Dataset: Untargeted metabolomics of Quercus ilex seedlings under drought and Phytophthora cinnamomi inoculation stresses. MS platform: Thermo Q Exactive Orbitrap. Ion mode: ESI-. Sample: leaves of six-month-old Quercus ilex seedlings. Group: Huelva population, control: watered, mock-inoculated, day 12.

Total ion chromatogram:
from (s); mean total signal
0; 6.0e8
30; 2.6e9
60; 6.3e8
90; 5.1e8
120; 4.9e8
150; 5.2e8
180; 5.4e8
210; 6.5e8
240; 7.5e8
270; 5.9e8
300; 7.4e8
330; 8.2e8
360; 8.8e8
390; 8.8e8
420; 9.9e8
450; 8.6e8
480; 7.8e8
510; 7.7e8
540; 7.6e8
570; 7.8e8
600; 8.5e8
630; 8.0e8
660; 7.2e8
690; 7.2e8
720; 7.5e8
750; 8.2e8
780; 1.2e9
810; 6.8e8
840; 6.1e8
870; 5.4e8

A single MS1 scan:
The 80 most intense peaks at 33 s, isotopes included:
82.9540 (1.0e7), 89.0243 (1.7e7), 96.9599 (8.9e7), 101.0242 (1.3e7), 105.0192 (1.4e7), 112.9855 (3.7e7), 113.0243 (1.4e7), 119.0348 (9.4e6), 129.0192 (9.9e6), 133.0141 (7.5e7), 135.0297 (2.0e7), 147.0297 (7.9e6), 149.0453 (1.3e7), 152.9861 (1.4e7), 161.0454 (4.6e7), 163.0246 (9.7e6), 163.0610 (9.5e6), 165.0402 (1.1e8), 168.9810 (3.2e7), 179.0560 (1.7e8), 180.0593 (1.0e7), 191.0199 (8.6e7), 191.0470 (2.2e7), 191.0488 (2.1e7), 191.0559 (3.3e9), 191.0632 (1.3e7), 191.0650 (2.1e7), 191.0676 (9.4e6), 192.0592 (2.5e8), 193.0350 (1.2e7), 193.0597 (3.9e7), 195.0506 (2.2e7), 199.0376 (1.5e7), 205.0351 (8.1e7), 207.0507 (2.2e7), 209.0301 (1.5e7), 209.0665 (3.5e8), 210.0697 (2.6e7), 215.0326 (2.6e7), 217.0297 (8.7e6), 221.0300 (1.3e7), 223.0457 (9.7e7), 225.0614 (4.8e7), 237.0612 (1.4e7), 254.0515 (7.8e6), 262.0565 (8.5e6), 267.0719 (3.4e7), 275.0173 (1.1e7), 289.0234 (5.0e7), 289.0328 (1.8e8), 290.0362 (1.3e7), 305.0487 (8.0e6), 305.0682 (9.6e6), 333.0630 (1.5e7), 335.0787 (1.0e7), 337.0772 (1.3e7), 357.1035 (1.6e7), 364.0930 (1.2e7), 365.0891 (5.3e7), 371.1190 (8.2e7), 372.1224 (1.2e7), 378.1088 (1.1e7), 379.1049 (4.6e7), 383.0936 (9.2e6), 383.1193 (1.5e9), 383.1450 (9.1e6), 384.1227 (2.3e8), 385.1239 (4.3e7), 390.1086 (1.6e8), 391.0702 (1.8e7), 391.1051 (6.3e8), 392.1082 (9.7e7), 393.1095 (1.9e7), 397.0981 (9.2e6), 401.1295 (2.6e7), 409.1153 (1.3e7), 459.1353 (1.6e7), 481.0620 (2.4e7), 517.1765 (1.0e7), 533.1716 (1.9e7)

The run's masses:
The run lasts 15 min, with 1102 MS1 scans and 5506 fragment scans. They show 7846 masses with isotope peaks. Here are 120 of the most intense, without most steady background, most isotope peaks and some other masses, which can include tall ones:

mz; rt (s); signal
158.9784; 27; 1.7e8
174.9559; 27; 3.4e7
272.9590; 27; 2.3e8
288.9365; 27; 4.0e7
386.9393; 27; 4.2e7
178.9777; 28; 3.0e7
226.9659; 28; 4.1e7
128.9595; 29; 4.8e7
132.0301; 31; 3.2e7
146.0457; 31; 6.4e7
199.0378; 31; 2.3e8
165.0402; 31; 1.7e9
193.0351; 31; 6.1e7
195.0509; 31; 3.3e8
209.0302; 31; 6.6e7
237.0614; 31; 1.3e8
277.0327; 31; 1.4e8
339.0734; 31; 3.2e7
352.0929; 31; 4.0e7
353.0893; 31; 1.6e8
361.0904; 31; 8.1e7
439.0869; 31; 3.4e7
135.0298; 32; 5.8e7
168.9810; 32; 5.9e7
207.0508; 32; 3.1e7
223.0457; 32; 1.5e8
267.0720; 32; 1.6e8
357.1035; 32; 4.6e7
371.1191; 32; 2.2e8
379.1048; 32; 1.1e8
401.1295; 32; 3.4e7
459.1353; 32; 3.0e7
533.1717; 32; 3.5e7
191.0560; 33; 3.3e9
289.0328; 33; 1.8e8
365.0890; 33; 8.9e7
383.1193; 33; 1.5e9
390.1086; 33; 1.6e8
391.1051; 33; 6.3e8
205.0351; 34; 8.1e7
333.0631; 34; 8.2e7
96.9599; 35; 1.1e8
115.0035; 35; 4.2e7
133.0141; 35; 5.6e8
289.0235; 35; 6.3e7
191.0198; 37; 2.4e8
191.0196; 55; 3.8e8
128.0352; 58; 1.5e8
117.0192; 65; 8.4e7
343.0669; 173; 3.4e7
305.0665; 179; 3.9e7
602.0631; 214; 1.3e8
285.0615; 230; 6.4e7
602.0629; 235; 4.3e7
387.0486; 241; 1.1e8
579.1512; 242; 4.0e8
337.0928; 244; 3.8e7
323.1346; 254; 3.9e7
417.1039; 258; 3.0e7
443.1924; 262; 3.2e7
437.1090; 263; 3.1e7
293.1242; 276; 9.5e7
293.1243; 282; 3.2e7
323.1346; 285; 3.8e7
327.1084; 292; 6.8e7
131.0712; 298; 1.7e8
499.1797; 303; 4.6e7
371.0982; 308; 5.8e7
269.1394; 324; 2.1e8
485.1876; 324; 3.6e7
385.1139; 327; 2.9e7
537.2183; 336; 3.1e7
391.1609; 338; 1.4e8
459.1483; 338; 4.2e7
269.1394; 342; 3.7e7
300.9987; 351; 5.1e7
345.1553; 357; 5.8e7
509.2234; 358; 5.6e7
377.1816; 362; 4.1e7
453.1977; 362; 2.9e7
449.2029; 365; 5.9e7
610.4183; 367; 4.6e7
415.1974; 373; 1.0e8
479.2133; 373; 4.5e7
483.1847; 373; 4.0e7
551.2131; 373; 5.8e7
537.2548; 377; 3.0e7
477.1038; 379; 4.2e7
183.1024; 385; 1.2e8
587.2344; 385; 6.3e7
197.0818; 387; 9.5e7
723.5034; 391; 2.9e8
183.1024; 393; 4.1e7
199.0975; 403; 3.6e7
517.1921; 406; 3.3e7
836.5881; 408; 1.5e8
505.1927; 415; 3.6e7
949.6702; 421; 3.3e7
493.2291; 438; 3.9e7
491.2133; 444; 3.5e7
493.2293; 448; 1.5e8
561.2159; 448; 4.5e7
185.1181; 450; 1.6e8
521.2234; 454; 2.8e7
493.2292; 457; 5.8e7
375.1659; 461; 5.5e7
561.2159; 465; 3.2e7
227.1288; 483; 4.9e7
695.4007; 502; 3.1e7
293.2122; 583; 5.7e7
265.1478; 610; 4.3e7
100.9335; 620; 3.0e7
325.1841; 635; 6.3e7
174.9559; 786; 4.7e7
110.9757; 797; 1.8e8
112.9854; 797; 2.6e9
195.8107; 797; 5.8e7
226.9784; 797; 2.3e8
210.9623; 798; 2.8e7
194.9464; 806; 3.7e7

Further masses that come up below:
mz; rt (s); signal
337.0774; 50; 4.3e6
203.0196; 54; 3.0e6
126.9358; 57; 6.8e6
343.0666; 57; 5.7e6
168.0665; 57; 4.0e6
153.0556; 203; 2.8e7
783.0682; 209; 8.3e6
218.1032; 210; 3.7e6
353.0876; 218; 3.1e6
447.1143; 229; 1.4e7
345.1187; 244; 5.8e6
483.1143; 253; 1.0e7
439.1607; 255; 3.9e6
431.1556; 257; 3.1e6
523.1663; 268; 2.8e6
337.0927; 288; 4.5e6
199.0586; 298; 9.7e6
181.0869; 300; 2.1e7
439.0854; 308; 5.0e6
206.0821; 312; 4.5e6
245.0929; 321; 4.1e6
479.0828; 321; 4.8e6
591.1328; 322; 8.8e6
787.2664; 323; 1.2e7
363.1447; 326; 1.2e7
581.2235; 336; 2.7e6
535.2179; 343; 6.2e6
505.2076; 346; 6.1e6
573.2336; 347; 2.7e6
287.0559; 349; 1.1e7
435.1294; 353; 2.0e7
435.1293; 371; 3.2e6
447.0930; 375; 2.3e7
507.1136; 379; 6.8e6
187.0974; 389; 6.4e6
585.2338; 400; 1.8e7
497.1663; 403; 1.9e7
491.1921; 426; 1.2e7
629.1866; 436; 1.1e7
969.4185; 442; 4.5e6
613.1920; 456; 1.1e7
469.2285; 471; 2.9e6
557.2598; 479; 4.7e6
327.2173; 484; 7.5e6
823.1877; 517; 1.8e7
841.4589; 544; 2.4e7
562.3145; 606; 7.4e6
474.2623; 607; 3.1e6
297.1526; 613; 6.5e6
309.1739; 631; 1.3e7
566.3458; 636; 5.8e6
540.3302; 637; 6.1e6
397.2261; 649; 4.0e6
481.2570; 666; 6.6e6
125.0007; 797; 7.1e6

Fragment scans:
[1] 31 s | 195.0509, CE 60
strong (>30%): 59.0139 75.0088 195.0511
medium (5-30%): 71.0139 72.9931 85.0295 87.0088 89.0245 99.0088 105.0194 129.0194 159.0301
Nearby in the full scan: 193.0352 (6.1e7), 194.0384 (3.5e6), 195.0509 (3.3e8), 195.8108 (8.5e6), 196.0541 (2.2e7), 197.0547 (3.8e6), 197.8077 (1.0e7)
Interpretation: C6H12O7, [M-H]-: Gluconic acid or an isomer (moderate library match). O=C(O)C(O)C(O)C(O)C(O)CO Isomers are not excluded. Compound class: Organooxygen compounds.

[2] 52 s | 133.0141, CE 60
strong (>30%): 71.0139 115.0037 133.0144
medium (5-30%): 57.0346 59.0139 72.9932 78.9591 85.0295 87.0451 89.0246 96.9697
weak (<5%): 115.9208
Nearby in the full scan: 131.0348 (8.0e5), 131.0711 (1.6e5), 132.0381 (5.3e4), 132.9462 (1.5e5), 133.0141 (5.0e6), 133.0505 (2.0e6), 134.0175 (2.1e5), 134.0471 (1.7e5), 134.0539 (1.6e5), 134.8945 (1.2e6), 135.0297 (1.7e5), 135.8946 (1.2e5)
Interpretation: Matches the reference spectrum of Malic acid. Formula C4H6O5, ion [M-H]-, structure O=C(O)CC(O)C(=O)O. A positional isomer or stereoisomer could give the same spectrum.

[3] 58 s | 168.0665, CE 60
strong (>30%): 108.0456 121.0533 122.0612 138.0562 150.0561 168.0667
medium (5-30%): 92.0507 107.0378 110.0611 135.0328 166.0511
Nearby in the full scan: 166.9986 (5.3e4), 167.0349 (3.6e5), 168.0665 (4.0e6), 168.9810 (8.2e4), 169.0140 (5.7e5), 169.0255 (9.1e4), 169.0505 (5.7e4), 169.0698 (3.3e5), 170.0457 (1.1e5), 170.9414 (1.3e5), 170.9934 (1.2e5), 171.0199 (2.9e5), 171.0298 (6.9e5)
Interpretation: [M-H]- of pyridoxine (C8H11NO3); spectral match. Cc1ncc(CO)c(CO)c1O

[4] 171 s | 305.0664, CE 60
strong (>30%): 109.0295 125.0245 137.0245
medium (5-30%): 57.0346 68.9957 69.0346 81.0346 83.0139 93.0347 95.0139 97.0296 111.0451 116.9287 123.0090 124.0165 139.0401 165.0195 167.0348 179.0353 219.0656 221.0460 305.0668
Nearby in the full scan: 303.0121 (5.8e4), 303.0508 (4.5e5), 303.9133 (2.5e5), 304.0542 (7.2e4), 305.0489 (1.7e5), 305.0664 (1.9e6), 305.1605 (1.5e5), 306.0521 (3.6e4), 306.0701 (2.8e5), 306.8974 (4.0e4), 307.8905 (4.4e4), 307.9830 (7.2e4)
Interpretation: C15H14O7, seen as [M-H]-. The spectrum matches Epigallocatechin, Oc1cc(O)c2c(c1)OC(c1cc(O)c(O)c(O)c1)C(O)C2 (MSI level 2). A positional isomer or stereoisomer could give the same spectrum. Belongs to Phenylpropanoids and polyketides > Flavonoids.

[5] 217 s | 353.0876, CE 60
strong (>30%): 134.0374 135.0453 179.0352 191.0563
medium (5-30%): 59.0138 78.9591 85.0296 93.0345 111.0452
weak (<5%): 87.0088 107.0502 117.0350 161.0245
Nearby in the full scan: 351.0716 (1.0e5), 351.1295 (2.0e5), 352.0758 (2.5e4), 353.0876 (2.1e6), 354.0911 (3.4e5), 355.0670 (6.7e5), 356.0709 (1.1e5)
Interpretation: [M-H]- of Chlorogenic Acid (C16H18O9); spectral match. O=C(C=Cc1ccc(O)c(O)c1)OC1CC(O)(C(=O)O)CC(O)C1O. (Organic oxygen compounds > Organooxygen compounds)

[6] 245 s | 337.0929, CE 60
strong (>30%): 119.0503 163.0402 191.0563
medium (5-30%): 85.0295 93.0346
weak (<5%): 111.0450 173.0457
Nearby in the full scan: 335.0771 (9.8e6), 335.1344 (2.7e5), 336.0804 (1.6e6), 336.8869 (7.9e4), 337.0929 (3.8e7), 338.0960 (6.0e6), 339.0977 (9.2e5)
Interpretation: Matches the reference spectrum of 1,3,4-trihydroxy-5-[(E)-3-(4-hydroxyphenyl)prop-2-enoyl]oxycyclohexane-1-carboxylic acid. Formula C16H18O8, ion [M-H]-, structure O=C(C=Cc1ccc(O)cc1)OC1CC(O)(C(=O)O)CC(O)C1O. A positional isomer or stereoisomer could give the same spectrum.

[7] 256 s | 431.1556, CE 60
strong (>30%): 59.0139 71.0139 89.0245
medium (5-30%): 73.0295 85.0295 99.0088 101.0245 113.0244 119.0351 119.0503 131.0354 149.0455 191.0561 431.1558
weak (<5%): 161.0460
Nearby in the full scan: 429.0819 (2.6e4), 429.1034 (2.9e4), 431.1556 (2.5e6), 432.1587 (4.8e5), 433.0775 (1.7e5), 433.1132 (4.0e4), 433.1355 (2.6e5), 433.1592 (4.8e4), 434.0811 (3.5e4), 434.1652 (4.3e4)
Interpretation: C19H28O11, seen as [M-H]-. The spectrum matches osmanthuside H, OCC1(O)COC(OCC2OC(OCCc3ccc(O)cc3)C(O)C(O)C2O)C1O (MSI level 2). The isomer Darendoside A (OCC1OC(OCCc2ccc(O)cc2)C(OC2OCC(O)(CO)C2O)C(O)C1O) fits about as well.

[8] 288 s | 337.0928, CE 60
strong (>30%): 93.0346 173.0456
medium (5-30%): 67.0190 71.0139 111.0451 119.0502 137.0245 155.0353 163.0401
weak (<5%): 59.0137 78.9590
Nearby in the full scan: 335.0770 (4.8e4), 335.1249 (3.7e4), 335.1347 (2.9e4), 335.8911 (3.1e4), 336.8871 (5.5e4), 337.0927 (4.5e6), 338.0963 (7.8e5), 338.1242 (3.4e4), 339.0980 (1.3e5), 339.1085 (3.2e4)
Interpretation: 4-P-Coumaroylquinic acid, C16H18O8, [M-H]-, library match (level 2). SMILES c1cc(O)ccc1C=CC(=O)OC1C(O)CC(O)(C(=O)O)CC1O Isomers are not excluded.

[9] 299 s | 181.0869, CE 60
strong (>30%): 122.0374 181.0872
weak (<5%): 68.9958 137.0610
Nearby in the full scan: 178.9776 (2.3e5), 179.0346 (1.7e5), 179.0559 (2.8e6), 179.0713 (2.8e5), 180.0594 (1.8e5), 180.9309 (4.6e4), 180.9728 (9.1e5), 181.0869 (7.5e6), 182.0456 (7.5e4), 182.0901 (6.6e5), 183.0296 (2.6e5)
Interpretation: [M-H]- of C10H14O3; best candidate, uncertain: 4-[(3R)-3-hydroxybutyl]benzene-1,2-diol, CC(O)CCc1ccc(O)c(O)c1.
Chance of each structure for C10H14O3 [M-H]-:
- 68% 4-[(3R)-3-hydroxybutyl]benzene-1,2-diol, CC(O)CCc1ccc(O)c(O)c1
- 32% something else

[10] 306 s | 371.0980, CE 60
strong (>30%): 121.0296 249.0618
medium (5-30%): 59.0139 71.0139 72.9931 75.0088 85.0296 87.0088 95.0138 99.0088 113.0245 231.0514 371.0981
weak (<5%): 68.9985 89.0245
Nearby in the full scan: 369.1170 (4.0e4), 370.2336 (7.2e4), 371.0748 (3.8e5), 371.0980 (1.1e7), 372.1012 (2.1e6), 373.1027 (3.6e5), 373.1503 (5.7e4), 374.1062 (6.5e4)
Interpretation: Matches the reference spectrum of 6-(3-benzoyloxy-2-hydroxypropoxy)-3,4,5-trihydroxyoxane-2-carboxylic acid. Formula C16H20O10, ion [M-H]-, structure O=C(OCC(O)COC1OC(C(=O)O)C(O)C(O)C1O)c1ccccc1. No standard was run, so an isomer is possible. (Organic oxygen compounds > Organooxygen compounds)

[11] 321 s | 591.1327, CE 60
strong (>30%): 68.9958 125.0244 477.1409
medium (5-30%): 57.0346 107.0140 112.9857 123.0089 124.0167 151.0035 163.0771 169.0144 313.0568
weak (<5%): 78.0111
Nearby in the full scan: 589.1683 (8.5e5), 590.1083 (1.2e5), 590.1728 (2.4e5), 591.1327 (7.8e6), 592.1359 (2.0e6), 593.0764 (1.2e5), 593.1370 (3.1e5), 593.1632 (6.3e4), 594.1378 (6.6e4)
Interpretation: Tentatively Lindleyin, CC(=O)CCc1ccc(OC2OC(COC(=O)c3cc(O)c(O)c(O)c3)C(O)C(O)C2O)cc1 or a related isomer (C23H26O11, [M+CF3COO]-). Another ion of the same compound would help confirm this.

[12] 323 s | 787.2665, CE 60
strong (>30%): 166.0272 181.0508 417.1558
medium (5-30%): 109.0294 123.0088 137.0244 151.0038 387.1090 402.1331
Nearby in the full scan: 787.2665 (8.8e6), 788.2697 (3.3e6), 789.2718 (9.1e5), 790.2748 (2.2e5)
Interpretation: [M+HCOO]- of Eleutheroside E (C34H46O18); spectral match. c1(OC2OC(CO)C(O)C(O)C2O)c(OC)cc(C2OCC3C(c4cc(OC)c(OC5OC(CO)C(O)C(O)C5O)c(OC)c4)OCC23)cc1OC Regioisomers cannot be ruled out by MS2. (Lignans, neolignans and related compounds / Lignan glycosides)

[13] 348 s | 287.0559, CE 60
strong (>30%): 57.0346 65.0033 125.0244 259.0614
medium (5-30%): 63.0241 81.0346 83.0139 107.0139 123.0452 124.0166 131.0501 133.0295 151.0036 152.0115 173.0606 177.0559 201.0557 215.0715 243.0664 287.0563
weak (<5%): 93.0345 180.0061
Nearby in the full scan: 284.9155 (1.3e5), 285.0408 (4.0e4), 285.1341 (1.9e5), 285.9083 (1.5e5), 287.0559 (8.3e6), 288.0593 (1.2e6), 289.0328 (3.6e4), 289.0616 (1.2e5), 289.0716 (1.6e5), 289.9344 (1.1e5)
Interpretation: Level 2: Dihydrokaempferol | C15H12O6 | [M-H]- | O=C1c2c(O)cc(O)cc2OC(c2ccc(O)cc2)C1O Regioisomers cannot be ruled out by MS2. Belongs to Phenylpropanoids and polyketides > Flavonoids.

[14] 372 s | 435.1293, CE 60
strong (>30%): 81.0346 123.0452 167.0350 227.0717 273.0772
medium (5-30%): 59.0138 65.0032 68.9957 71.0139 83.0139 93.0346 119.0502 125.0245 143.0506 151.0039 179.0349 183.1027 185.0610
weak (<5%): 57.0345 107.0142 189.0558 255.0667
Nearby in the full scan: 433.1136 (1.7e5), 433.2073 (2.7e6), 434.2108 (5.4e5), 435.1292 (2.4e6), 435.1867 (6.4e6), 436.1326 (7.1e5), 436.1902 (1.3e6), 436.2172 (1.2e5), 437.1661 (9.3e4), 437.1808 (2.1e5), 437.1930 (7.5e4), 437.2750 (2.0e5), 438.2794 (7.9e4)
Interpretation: Level 3: C21H24O10 | [M-H]- | Phloridzin or isomer | O=C(CCc1ccc(O)cc1)c1c(O)cc(O)cc1OC1OC(CO)C(O)C(O)C1O. Class: Flavonoids.

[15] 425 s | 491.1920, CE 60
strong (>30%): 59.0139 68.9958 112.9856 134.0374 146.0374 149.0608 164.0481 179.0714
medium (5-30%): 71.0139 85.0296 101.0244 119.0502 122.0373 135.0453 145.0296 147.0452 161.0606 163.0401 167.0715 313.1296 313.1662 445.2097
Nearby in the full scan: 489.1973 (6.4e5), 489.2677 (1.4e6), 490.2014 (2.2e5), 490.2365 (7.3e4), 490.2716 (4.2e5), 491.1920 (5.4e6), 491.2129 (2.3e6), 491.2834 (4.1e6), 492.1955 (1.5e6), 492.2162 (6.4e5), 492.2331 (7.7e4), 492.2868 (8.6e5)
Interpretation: Tentatively COc1cc(C2Oc3cc(CCCOC4OC(C)C(O)C(O)C4O)ccc3OC2CO)ccc1O or a related isomer (C25H32O10, [M-H]-). Class: Lignan glycosides. The spectrum may be mixed.
Chance of each structure for C25H32O10 [M-H]-:
- 6% COc1cc(C2Oc3cc(CCCOC4OC(C)C(O)C(O)C4O)ccc3OC2CO)ccc1O
- 6% COc1cc(C2Oc3ccc(CCCOC4OC(C)C(O)C(O)C4O)cc3OC2CO)ccc1O
- 88% something else

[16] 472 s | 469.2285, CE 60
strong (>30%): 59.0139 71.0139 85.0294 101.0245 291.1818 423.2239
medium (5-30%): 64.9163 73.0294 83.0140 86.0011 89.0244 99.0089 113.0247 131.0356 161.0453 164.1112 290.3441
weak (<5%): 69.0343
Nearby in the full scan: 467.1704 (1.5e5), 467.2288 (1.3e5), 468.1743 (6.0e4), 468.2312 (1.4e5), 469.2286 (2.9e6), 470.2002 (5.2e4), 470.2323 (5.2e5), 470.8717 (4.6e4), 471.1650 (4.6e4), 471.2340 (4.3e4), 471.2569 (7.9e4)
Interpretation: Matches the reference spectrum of 2-octoxy-6-[[(2S,3R,4S,5R)-3,4,5-trihydroxyoxan-2-yl]oxymethyl]oxane-3,4,5-triol. Formula C19H36O10, ion [M+HCOO]-, structure CCCCCCCCOC1OC(COC2OCC(O)C(O)C2O)C(O)C(O)C1O. Stereochemistry is not determined.

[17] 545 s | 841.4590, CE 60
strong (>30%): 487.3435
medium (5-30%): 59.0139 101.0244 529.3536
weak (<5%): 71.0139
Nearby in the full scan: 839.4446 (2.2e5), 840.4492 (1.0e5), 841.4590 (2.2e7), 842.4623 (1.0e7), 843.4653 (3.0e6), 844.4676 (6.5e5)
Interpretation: Tentatively CC1OC(OC2C(OC(=O)C34CCC(C)(C)CC3C3=CCC5C6(C)CC(O)C(O)C(C)(CO)C6CCC5(C)C3(C)CC4)OC(CO)C(O)C2O)C(O)C(O)C1O or a related isomer (C42H68O14, [M+HCOO]-).

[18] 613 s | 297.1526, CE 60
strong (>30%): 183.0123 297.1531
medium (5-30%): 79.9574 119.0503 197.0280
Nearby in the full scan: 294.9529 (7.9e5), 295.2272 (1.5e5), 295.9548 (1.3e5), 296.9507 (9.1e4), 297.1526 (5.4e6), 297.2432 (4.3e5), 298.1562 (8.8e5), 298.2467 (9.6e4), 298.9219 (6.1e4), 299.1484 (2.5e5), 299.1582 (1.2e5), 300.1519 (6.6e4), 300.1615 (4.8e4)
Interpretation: Tentatively 4-decan-3-ylbenzenesulfonic acid, CCCCCCCC(CC)c1ccc(S(=O)(=O)O)cc1 or a related isomer (C16H26O3S, [M-H]-). Class: Benzene and substituted derivatives.
Chance of each structure for C16H26O3S [M-H]-:
- 26% 4-decan-3-ylbenzenesulfonic acid, CCCCCCCC(CC)c1ccc(S(=O)(=O)O)cc1
- 13% 4-decan-5-ylbenzenesulfonic acid, CCCCCC(CCCC)c1ccc(S(=O)(=O)O)cc1
- 10% C10-LAS, CCCCCCC(CCC)c1ccc(S(=O)(=O)O)cc1
- 9% 4-decan-2-ylbenzenesulfonic acid, CCCCCCCCC(C)c1ccc(S(=O)(=O)O)cc1
- 42% something else

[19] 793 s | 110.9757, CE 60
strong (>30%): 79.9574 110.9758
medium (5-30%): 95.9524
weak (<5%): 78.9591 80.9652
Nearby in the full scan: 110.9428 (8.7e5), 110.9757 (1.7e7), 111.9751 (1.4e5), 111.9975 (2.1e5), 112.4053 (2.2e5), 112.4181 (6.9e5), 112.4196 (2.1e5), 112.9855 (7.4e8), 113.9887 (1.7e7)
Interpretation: [M-H]- of CH4O4S, probably Methyl bisulfate, COS(=O)(=O)O. Class: Organic sulfuric acids and derivatives.
Chance of each structure for CH4O4S [M-H]-:
- 81% Methyl bisulfate, COS(=O)(=O)O
- 19% something else

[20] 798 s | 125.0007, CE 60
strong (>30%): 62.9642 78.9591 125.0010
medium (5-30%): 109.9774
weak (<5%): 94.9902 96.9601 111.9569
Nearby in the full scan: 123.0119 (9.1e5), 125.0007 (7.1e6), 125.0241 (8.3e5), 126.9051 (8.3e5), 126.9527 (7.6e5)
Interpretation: Mass differences fit C2H6O to 78.9591. [M-H]- of C2H7O4P; best candidate, uncertain: Dimethyl phosphate, COP(=O)(O)OC. Class: Organic phosphoric acids and derivatives.
Chance of each structure for C2H7O4P [M-H]-:
- 53% Dimethyl phosphate, COP(=O)(O)OC
- 47% something else

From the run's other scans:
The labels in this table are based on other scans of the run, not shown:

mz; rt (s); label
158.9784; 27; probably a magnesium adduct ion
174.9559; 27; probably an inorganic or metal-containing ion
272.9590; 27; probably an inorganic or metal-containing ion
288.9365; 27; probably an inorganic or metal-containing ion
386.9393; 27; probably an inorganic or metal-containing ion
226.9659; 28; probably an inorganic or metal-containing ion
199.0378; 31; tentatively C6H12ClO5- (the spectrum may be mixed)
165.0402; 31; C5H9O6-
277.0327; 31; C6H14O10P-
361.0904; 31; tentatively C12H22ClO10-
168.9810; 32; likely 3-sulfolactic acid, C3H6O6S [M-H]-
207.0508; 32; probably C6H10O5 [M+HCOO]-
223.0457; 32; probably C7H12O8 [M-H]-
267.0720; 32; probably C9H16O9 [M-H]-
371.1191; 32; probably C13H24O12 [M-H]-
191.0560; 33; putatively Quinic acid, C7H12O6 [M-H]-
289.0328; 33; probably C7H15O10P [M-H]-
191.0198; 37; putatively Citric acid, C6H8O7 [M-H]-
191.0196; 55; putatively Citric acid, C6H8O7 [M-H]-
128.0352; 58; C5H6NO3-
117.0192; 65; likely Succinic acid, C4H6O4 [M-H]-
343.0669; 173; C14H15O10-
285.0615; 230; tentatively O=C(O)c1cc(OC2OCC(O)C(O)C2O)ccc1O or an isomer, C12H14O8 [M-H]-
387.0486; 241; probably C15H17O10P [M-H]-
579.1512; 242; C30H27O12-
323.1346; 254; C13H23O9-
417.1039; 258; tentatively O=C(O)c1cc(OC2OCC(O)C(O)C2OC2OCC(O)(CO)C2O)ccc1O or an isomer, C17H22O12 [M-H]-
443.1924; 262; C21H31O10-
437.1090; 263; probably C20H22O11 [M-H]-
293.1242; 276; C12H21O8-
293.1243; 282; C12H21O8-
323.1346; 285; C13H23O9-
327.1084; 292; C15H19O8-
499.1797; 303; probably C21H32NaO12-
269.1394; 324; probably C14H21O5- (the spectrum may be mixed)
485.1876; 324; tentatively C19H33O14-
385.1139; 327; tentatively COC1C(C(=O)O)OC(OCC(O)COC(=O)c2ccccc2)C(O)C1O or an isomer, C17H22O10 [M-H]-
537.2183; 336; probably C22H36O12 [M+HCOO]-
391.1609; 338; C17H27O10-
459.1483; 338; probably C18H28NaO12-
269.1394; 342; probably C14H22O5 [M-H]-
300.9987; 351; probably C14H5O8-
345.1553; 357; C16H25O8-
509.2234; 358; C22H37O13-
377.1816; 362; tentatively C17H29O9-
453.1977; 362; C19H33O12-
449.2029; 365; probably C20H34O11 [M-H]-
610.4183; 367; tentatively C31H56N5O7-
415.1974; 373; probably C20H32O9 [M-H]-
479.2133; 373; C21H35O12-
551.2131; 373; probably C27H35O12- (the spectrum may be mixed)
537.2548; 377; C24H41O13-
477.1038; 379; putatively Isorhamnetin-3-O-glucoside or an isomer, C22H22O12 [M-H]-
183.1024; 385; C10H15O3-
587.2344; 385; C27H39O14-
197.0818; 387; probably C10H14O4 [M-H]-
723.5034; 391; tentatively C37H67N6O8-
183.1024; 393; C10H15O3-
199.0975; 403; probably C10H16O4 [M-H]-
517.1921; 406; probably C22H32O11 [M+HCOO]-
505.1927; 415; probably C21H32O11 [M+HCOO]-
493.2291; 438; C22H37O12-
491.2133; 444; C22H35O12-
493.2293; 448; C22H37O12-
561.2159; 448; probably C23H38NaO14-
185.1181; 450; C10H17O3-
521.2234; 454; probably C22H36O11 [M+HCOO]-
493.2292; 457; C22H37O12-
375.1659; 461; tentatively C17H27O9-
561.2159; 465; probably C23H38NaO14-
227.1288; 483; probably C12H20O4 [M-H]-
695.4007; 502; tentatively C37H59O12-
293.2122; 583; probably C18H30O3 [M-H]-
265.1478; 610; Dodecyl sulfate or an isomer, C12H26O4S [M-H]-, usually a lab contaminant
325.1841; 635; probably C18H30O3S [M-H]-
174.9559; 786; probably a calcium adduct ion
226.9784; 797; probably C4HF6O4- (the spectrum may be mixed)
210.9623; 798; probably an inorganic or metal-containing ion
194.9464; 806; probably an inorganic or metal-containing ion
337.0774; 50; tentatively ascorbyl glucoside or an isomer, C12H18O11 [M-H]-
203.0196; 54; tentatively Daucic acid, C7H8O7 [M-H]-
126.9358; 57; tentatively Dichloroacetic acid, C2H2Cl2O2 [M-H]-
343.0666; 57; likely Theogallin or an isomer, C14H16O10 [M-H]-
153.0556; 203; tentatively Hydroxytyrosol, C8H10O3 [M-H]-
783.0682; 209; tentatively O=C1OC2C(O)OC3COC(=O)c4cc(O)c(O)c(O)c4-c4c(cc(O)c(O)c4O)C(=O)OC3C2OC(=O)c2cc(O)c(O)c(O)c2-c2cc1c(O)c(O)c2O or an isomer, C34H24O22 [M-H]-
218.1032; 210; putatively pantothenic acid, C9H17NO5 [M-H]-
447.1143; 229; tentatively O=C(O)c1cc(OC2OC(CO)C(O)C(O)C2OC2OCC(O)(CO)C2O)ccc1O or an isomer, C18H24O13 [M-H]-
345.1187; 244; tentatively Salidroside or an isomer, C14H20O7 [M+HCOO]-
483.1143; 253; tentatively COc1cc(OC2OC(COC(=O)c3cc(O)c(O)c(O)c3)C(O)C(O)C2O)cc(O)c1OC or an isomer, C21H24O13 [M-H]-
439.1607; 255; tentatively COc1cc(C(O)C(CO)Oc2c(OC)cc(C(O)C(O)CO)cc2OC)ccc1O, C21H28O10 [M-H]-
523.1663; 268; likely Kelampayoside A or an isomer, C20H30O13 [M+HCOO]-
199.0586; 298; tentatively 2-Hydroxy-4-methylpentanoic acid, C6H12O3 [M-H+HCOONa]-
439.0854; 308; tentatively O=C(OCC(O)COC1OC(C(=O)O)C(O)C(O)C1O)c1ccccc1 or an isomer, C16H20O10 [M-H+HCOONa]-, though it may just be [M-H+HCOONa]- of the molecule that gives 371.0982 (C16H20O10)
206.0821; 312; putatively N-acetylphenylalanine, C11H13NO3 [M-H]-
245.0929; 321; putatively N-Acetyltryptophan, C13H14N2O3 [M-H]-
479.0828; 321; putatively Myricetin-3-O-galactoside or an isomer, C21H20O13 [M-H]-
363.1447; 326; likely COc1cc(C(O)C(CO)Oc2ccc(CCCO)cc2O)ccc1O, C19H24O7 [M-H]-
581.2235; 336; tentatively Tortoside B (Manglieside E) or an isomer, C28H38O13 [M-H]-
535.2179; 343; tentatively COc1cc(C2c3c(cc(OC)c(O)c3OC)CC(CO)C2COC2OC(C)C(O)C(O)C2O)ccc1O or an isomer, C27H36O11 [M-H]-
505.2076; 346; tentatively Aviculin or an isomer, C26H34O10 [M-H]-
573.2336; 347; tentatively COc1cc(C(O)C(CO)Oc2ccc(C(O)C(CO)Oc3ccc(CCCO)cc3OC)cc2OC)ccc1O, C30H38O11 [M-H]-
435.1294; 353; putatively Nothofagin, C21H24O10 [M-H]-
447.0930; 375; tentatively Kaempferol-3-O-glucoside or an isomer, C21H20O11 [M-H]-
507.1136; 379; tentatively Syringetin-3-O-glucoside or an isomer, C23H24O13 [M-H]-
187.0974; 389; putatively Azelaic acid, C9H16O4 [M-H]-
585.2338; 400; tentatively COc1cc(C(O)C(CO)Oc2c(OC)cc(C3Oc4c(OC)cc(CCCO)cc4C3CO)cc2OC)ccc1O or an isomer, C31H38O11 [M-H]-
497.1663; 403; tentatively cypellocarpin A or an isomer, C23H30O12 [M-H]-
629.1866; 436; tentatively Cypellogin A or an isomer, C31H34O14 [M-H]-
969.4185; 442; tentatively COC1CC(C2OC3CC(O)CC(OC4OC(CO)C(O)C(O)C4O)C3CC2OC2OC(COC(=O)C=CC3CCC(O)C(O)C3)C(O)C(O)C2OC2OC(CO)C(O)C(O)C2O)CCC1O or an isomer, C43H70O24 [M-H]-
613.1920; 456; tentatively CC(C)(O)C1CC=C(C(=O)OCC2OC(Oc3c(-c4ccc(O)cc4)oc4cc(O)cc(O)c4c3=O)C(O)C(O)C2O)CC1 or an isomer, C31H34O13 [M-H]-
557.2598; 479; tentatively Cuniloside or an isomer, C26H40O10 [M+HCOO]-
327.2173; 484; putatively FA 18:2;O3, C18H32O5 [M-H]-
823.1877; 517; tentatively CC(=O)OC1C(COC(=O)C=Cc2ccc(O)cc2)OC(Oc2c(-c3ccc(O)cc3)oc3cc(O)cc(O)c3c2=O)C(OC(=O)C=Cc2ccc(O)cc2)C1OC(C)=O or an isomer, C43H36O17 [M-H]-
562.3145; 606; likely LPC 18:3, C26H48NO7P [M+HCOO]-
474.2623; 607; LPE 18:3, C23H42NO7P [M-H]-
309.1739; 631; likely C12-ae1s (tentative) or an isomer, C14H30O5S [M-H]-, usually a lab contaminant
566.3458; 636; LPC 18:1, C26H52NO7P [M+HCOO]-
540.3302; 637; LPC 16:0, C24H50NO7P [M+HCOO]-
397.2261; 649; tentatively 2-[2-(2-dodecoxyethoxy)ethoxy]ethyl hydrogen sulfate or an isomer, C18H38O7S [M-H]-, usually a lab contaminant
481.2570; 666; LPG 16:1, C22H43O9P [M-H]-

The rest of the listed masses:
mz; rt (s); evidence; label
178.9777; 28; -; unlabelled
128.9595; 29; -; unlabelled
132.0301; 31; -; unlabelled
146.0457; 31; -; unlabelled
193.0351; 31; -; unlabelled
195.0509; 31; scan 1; tentatively Gluconic acid or an isomer, C6H12O7 [M-H]-
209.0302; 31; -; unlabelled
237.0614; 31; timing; probably [M+HCOO]- of the molecule that gives 191.0560 (putatively Quinic acid)
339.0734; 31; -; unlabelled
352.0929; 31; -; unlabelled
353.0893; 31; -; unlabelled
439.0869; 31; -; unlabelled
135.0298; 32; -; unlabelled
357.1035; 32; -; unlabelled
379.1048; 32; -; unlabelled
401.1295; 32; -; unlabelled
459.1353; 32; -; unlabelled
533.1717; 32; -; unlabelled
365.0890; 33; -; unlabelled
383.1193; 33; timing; probably [2M-H]- of the molecule that gives 191.0560 (putatively Quinic acid)
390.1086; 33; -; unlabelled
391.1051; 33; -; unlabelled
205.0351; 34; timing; probably [M-H-H2O]- of the molecule that gives 223.0457 (C7H12O8)
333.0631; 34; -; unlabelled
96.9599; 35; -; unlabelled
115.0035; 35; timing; probably [M-H-H2O]- of the molecule that gives 133.0141 (putatively Malic acid)
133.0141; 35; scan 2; putatively Malic acid, C4H6O5 [M-H]-
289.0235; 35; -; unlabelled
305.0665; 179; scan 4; putatively Epigallocatechin, C15H14O7 [M-H]-
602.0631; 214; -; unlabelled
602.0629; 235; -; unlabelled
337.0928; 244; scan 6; putatively 1,3,4-trihydroxy-5-[(E)-3-(4-hydroxyphenyl)prop-2-enoyl]oxycyclohexane-1-carboxylic acid, C16H18O8 [M-H]-
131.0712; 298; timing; probably [M-H]- of the molecule that gives 199.0586 (tentatively 2-Hydroxy-4-methylpentanoic acid)
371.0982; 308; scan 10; putatively 6-(3-benzoyloxy-2-hydroxypropoxy)-3,4,5-trihydroxyoxane-2-carboxylic acid or an isomer, C16H20O10 [M-H]-
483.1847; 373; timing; probably [M-H+HCOONa]- of the molecule that gives 415.1974 (C20H32O9)
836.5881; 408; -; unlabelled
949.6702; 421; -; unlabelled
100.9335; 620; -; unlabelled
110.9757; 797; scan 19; likely Methyl bisulfate, CH4O4S [M-H]-
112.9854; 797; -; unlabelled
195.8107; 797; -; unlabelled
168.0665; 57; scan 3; putatively pyridoxine, C8H11NO3 [M-H]-
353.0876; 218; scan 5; putatively Chlorogenic Acid, C16H18O9 [M-H]-
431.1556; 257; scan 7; putatively osmanthuside H or an isomer, C19H28O11 [M-H]-
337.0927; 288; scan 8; putatively 4-P-Coumaroylquinic acid, C16H18O8 [M-H]-
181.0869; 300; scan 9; tentatively 4-[(3R)-3-hydroxybutyl]benzene-1,2-diol, C10H14O3 [M-H]-
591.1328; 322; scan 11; tentatively Lindleyin or an isomer, C23H26O11 [M+CF3COO]-
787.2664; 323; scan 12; putatively Eleutheroside E or an isomer, C34H46O18 [M+HCOO]-
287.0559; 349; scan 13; putatively Dihydrokaempferol, C15H12O6 [M-H]-
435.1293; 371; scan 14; tentatively Phloridzin or an isomer, C21H24O10 [M-H]-
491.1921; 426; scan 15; tentatively COc1cc(C2Oc3cc(CCCOC4OC(C)C(O)C(O)C4O)ccc3OC2CO)ccc1O or an isomer, C25H32O10 [M-H]- (the spectrum may be mixed)
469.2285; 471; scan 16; putatively 2-octoxy-6-[[(2S,3R,4S,5R)-3,4,5-trihydroxyoxan-2-yl]oxymethyl]oxane-3,4,5-triol or an isomer, C19H36O10 [M+HCOO]-
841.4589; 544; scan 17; tentatively CC1OC(OC2C(OC(=O)C34CCC(C)(C)CC3C3=CCC5C6(C)CC(O)C(O)C(C)(CO)C6CCC5(C)C3(C)CC4)OC(CO)C(O)C2O)C(O)C(O)C1O or an isomer, C42H68O14 [M+HCOO]-
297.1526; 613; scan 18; tentatively 4-decan-3-ylbenzenesulfonic acid or an isomer, C16H26O3S [M-H]-, usually a lab contaminant
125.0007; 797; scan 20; tentatively Dimethyl phosphate, C2H7O4P [M-H]-

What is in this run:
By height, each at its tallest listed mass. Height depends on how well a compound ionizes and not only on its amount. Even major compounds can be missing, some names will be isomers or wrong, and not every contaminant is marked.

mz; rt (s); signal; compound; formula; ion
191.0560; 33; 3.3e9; putatively Quinic acid; C7H12O6; [M-H]-
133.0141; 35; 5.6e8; putatively Malic acid; C4H6O5; [M-H]-
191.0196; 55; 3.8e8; putatively Citric acid; C6H8O7; [M-H]-
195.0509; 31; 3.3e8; tentatively Gluconic acid or an isomer; C6H12O7; [M-H]-
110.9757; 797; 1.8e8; likely Methyl bisulfate; CH4O4S; [M-H]-
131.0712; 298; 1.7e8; tentatively 2-Hydroxy-4-methylpentanoic acid; C6H12O3; probably [M-H]-
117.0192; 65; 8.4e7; likely Succinic acid; C4H6O4; [M-H]-
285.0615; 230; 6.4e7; tentatively O=C(O)c1cc(OC2OCC(O)C(O)C2O)ccc1O or an isomer; C12H14O8; [M-H]-
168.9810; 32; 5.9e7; likely 3-sulfolactic acid; C3H6O6S; [M-H]-
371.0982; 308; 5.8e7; putatively 6-(3-benzoyloxy-2-hydroxypropoxy)-3,4,5-trihydroxyoxane-2-carboxylic acid or an isomer; C16H20O10; [M-H]-
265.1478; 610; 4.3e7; Dodecyl sulfate or an isomer, usually a lab contaminant; C12H26O4S; [M-H]-
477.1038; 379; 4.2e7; putatively Isorhamnetin-3-O-glucoside or an isomer; C22H22O12; [M-H]-
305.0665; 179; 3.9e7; putatively Epigallocatechin; C15H14O7; [M-H]-
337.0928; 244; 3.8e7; putatively 1,3,4-trihydroxy-5-[(E)-3-(4-hydroxyphenyl)prop-2-enoyl]oxycyclohexane-1-carboxylic acid; C16H18O8; [M-H]-
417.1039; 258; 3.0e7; tentatively O=C(O)c1cc(OC2OCC(O)C(O)C2OC2OCC(O)(CO)C2O)ccc1O or an isomer; C17H22O12; [M-H]-
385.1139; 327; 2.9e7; tentatively COC1C(C(=O)O)OC(OCC(O)COC(=O)c2ccccc2)C(O)C1O or an isomer; C17H22O10; [M-H]-
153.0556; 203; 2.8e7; tentatively Hydroxytyrosol; C8H10O3; [M-H]-
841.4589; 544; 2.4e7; tentatively CC1OC(OC2C(OC(=O)C34CCC(C)(C)CC3C3=CCC5C6(C)CC(O)C(O)C(C)(CO)C6CCC5(C)C3(C)CC4)OC(CO)C(O)C2O)C(O)C(O)C1O or an isomer; C42H68O14; [M+HCOO]-
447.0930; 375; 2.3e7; tentatively Kaempferol-3-O-glucoside or an isomer; C21H20O11; [M-H]-
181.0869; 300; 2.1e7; tentatively 4-[(3R)-3-hydroxybutyl]benzene-1,2-diol; C10H14O3; [M-H]-
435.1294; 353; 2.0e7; putatively Nothofagin; C21H24O10; [M-H]-
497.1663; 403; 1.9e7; tentatively cypellocarpin A or an isomer; C23H30O12; [M-H]-
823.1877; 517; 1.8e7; tentatively CC(=O)OC1C(COC(=O)C=Cc2ccc(O)cc2)OC(Oc2c(-c3ccc(O)cc3)oc3cc(O)cc(O)c3c2=O)C(OC(=O)C=Cc2ccc(O)cc2)C1OC(C)=O or an isomer; C43H36O17; [M-H]-
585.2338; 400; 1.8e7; tentatively COc1cc(C(O)C(CO)Oc2c(OC)cc(C3Oc4c(OC)cc(CCCO)cc4C3CO)cc2OC)ccc1O or an isomer; C31H38O11; [M-H]-
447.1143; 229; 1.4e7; tentatively O=C(O)c1cc(OC2OC(CO)C(O)C(O)C2OC2OCC(O)(CO)C2O)ccc1O or an isomer; C18H24O13; [M-H]-
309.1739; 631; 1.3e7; likely C12-ae1s (tentative) or an isomer, usually a lab contaminant; C14H30O5S; [M-H]-
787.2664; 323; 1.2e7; putatively Eleutheroside E or an isomer; C34H46O18; [M+HCOO]-
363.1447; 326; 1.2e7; likely COc1cc(C(O)C(CO)Oc2ccc(CCCO)cc2O)ccc1O; C19H24O7; [M-H]-
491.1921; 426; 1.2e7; tentatively COc1cc(C2Oc3cc(CCCOC4OC(C)C(O)C(O)C4O)ccc3OC2CO)ccc1O or an isomer (the spectrum may be mixed); C25H32O10; [M-H]-
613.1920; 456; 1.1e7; tentatively CC(C)(O)C1CC=C(C(=O)OCC2OC(Oc3c(-c4ccc(O)cc4)oc4cc(O)cc(O)c4c3=O)C(O)C(O)C2O)CC1 or an isomer; C31H34O13; [M-H]-
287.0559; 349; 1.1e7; putatively Dihydrokaempferol; C15H12O6; [M-H]-
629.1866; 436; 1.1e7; tentatively Cypellogin A or an isomer; C31H34O14; [M-H]-
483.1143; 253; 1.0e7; tentatively COc1cc(OC2OC(COC(=O)c3cc(O)c(O)c(O)c3)C(O)C(O)C2O)cc(O)c1OC or an isomer; C21H24O13; [M-H]-
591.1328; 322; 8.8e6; tentatively Lindleyin or an isomer; C23H26O11; [M+CF3COO]-
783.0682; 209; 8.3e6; tentatively O=C1OC2C(O)OC3COC(=O)c4cc(O)c(O)c(O)c4-c4c(cc(O)c(O)c4O)C(=O)OC3C2OC(=O)c2cc(O)c(O)c(O)c2-c2cc1c(O)c(O)c2O or an isomer; C34H24O22; [M-H]-
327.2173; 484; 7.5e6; putatively FA 18:2;O3; C18H32O5; [M-H]-
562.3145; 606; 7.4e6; likely LPC 18:3; C26H48NO7P; [M+HCOO]-
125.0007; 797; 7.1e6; tentatively Dimethyl phosphate; C2H7O4P; [M-H]-
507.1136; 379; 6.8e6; tentatively Syringetin-3-O-glucoside or an isomer; C23H24O13; [M-H]-
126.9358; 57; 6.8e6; tentatively Dichloroacetic acid; C2H2Cl2O2; [M-H]-
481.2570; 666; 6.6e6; LPG 16:1; C22H43O9P; [M-H]-
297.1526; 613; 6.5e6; tentatively 4-decan-3-ylbenzenesulfonic acid or an isomer, usually a lab contaminant; C16H26O3S; [M-H]-
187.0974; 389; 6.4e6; putatively Azelaic acid; C9H16O4; [M-H]-
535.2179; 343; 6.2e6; tentatively COc1cc(C2c3c(cc(OC)c(O)c3OC)CC(CO)C2COC2OC(C)C(O)C(O)C2O)ccc1O or an isomer; C27H36O11; [M-H]-
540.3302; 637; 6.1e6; LPC 16:0; C24H50NO7P; [M+HCOO]-
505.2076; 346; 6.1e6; tentatively Aviculin or an isomer; C26H34O10; [M-H]-
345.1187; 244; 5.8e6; tentatively Salidroside or an isomer; C14H20O7; [M+HCOO]-
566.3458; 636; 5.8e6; LPC 18:1; C26H52NO7P; [M+HCOO]-
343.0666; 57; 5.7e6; likely Theogallin or an isomer; C14H16O10; [M-H]-
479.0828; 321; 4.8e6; putatively Myricetin-3-O-galactoside or an isomer; C21H20O13; [M-H]-
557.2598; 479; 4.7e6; tentatively Cuniloside or an isomer; C26H40O10; [M+HCOO]-
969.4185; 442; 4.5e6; tentatively COC1CC(C2OC3CC(O)CC(OC4OC(CO)C(O)C(O)C4O)C3CC2OC2OC(COC(=O)C=CC3CCC(O)C(O)C3)C(O)C(O)C2OC2OC(CO)C(O)C(O)C2O)CCC1O or an isomer; C43H70O24; [M-H]-
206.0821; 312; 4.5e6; putatively N-acetylphenylalanine; C11H13NO3; [M-H]-
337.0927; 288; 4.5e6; putatively 4-P-Coumaroylquinic acid; C16H18O8; [M-H]-
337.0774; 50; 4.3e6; tentatively ascorbyl glucoside or an isomer; C12H18O11; [M-H]-
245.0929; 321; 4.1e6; putatively N-Acetyltryptophan; C13H14N2O3; [M-H]-
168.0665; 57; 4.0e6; putatively pyridoxine; C8H11NO3; [M-H]-
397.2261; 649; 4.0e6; tentatively 2-[2-(2-dodecoxyethoxy)ethoxy]ethyl hydrogen sulfate or an isomer, usually a lab contaminant; C18H38O7S; [M-H]-
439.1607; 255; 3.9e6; tentatively COc1cc(C(O)C(CO)Oc2c(OC)cc(C(O)C(O)CO)cc2OC)ccc1O; C21H28O10; [M-H]-
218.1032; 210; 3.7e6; putatively pantothenic acid; C9H17NO5; [M-H]-
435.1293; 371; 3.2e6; tentatively Phloridzin or an isomer; C21H24O10; [M-H]-
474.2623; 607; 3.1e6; LPE 18:3; C23H42NO7P; [M-H]-
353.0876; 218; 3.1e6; putatively Chlorogenic Acid; C16H18O9; [M-H]-
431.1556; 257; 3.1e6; putatively osmanthuside H or an isomer; C19H28O11; [M-H]-
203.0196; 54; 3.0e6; tentatively Daucic acid; C7H8O7; [M-H]-
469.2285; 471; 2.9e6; putatively 2-octoxy-6-[[(2S,3R,4S,5R)-3,4,5-trihydroxyoxan-2-yl]oxymethyl]oxane-3,4,5-triol or an isomer; C19H36O10; [M+HCOO]-
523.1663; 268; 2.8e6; likely Kelampayoside A or an isomer; C20H30O13; [M+HCOO]-
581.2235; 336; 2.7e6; tentatively Tortoside B (Manglieside E) or an isomer; C28H38O13; [M-H]-
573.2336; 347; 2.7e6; tentatively COc1cc(C(O)C(CO)Oc2ccc(C(O)C(CO)Oc3ccc(CCCO)cc3OC)cc2OC)ccc1O; C30H38O11; [M-H]-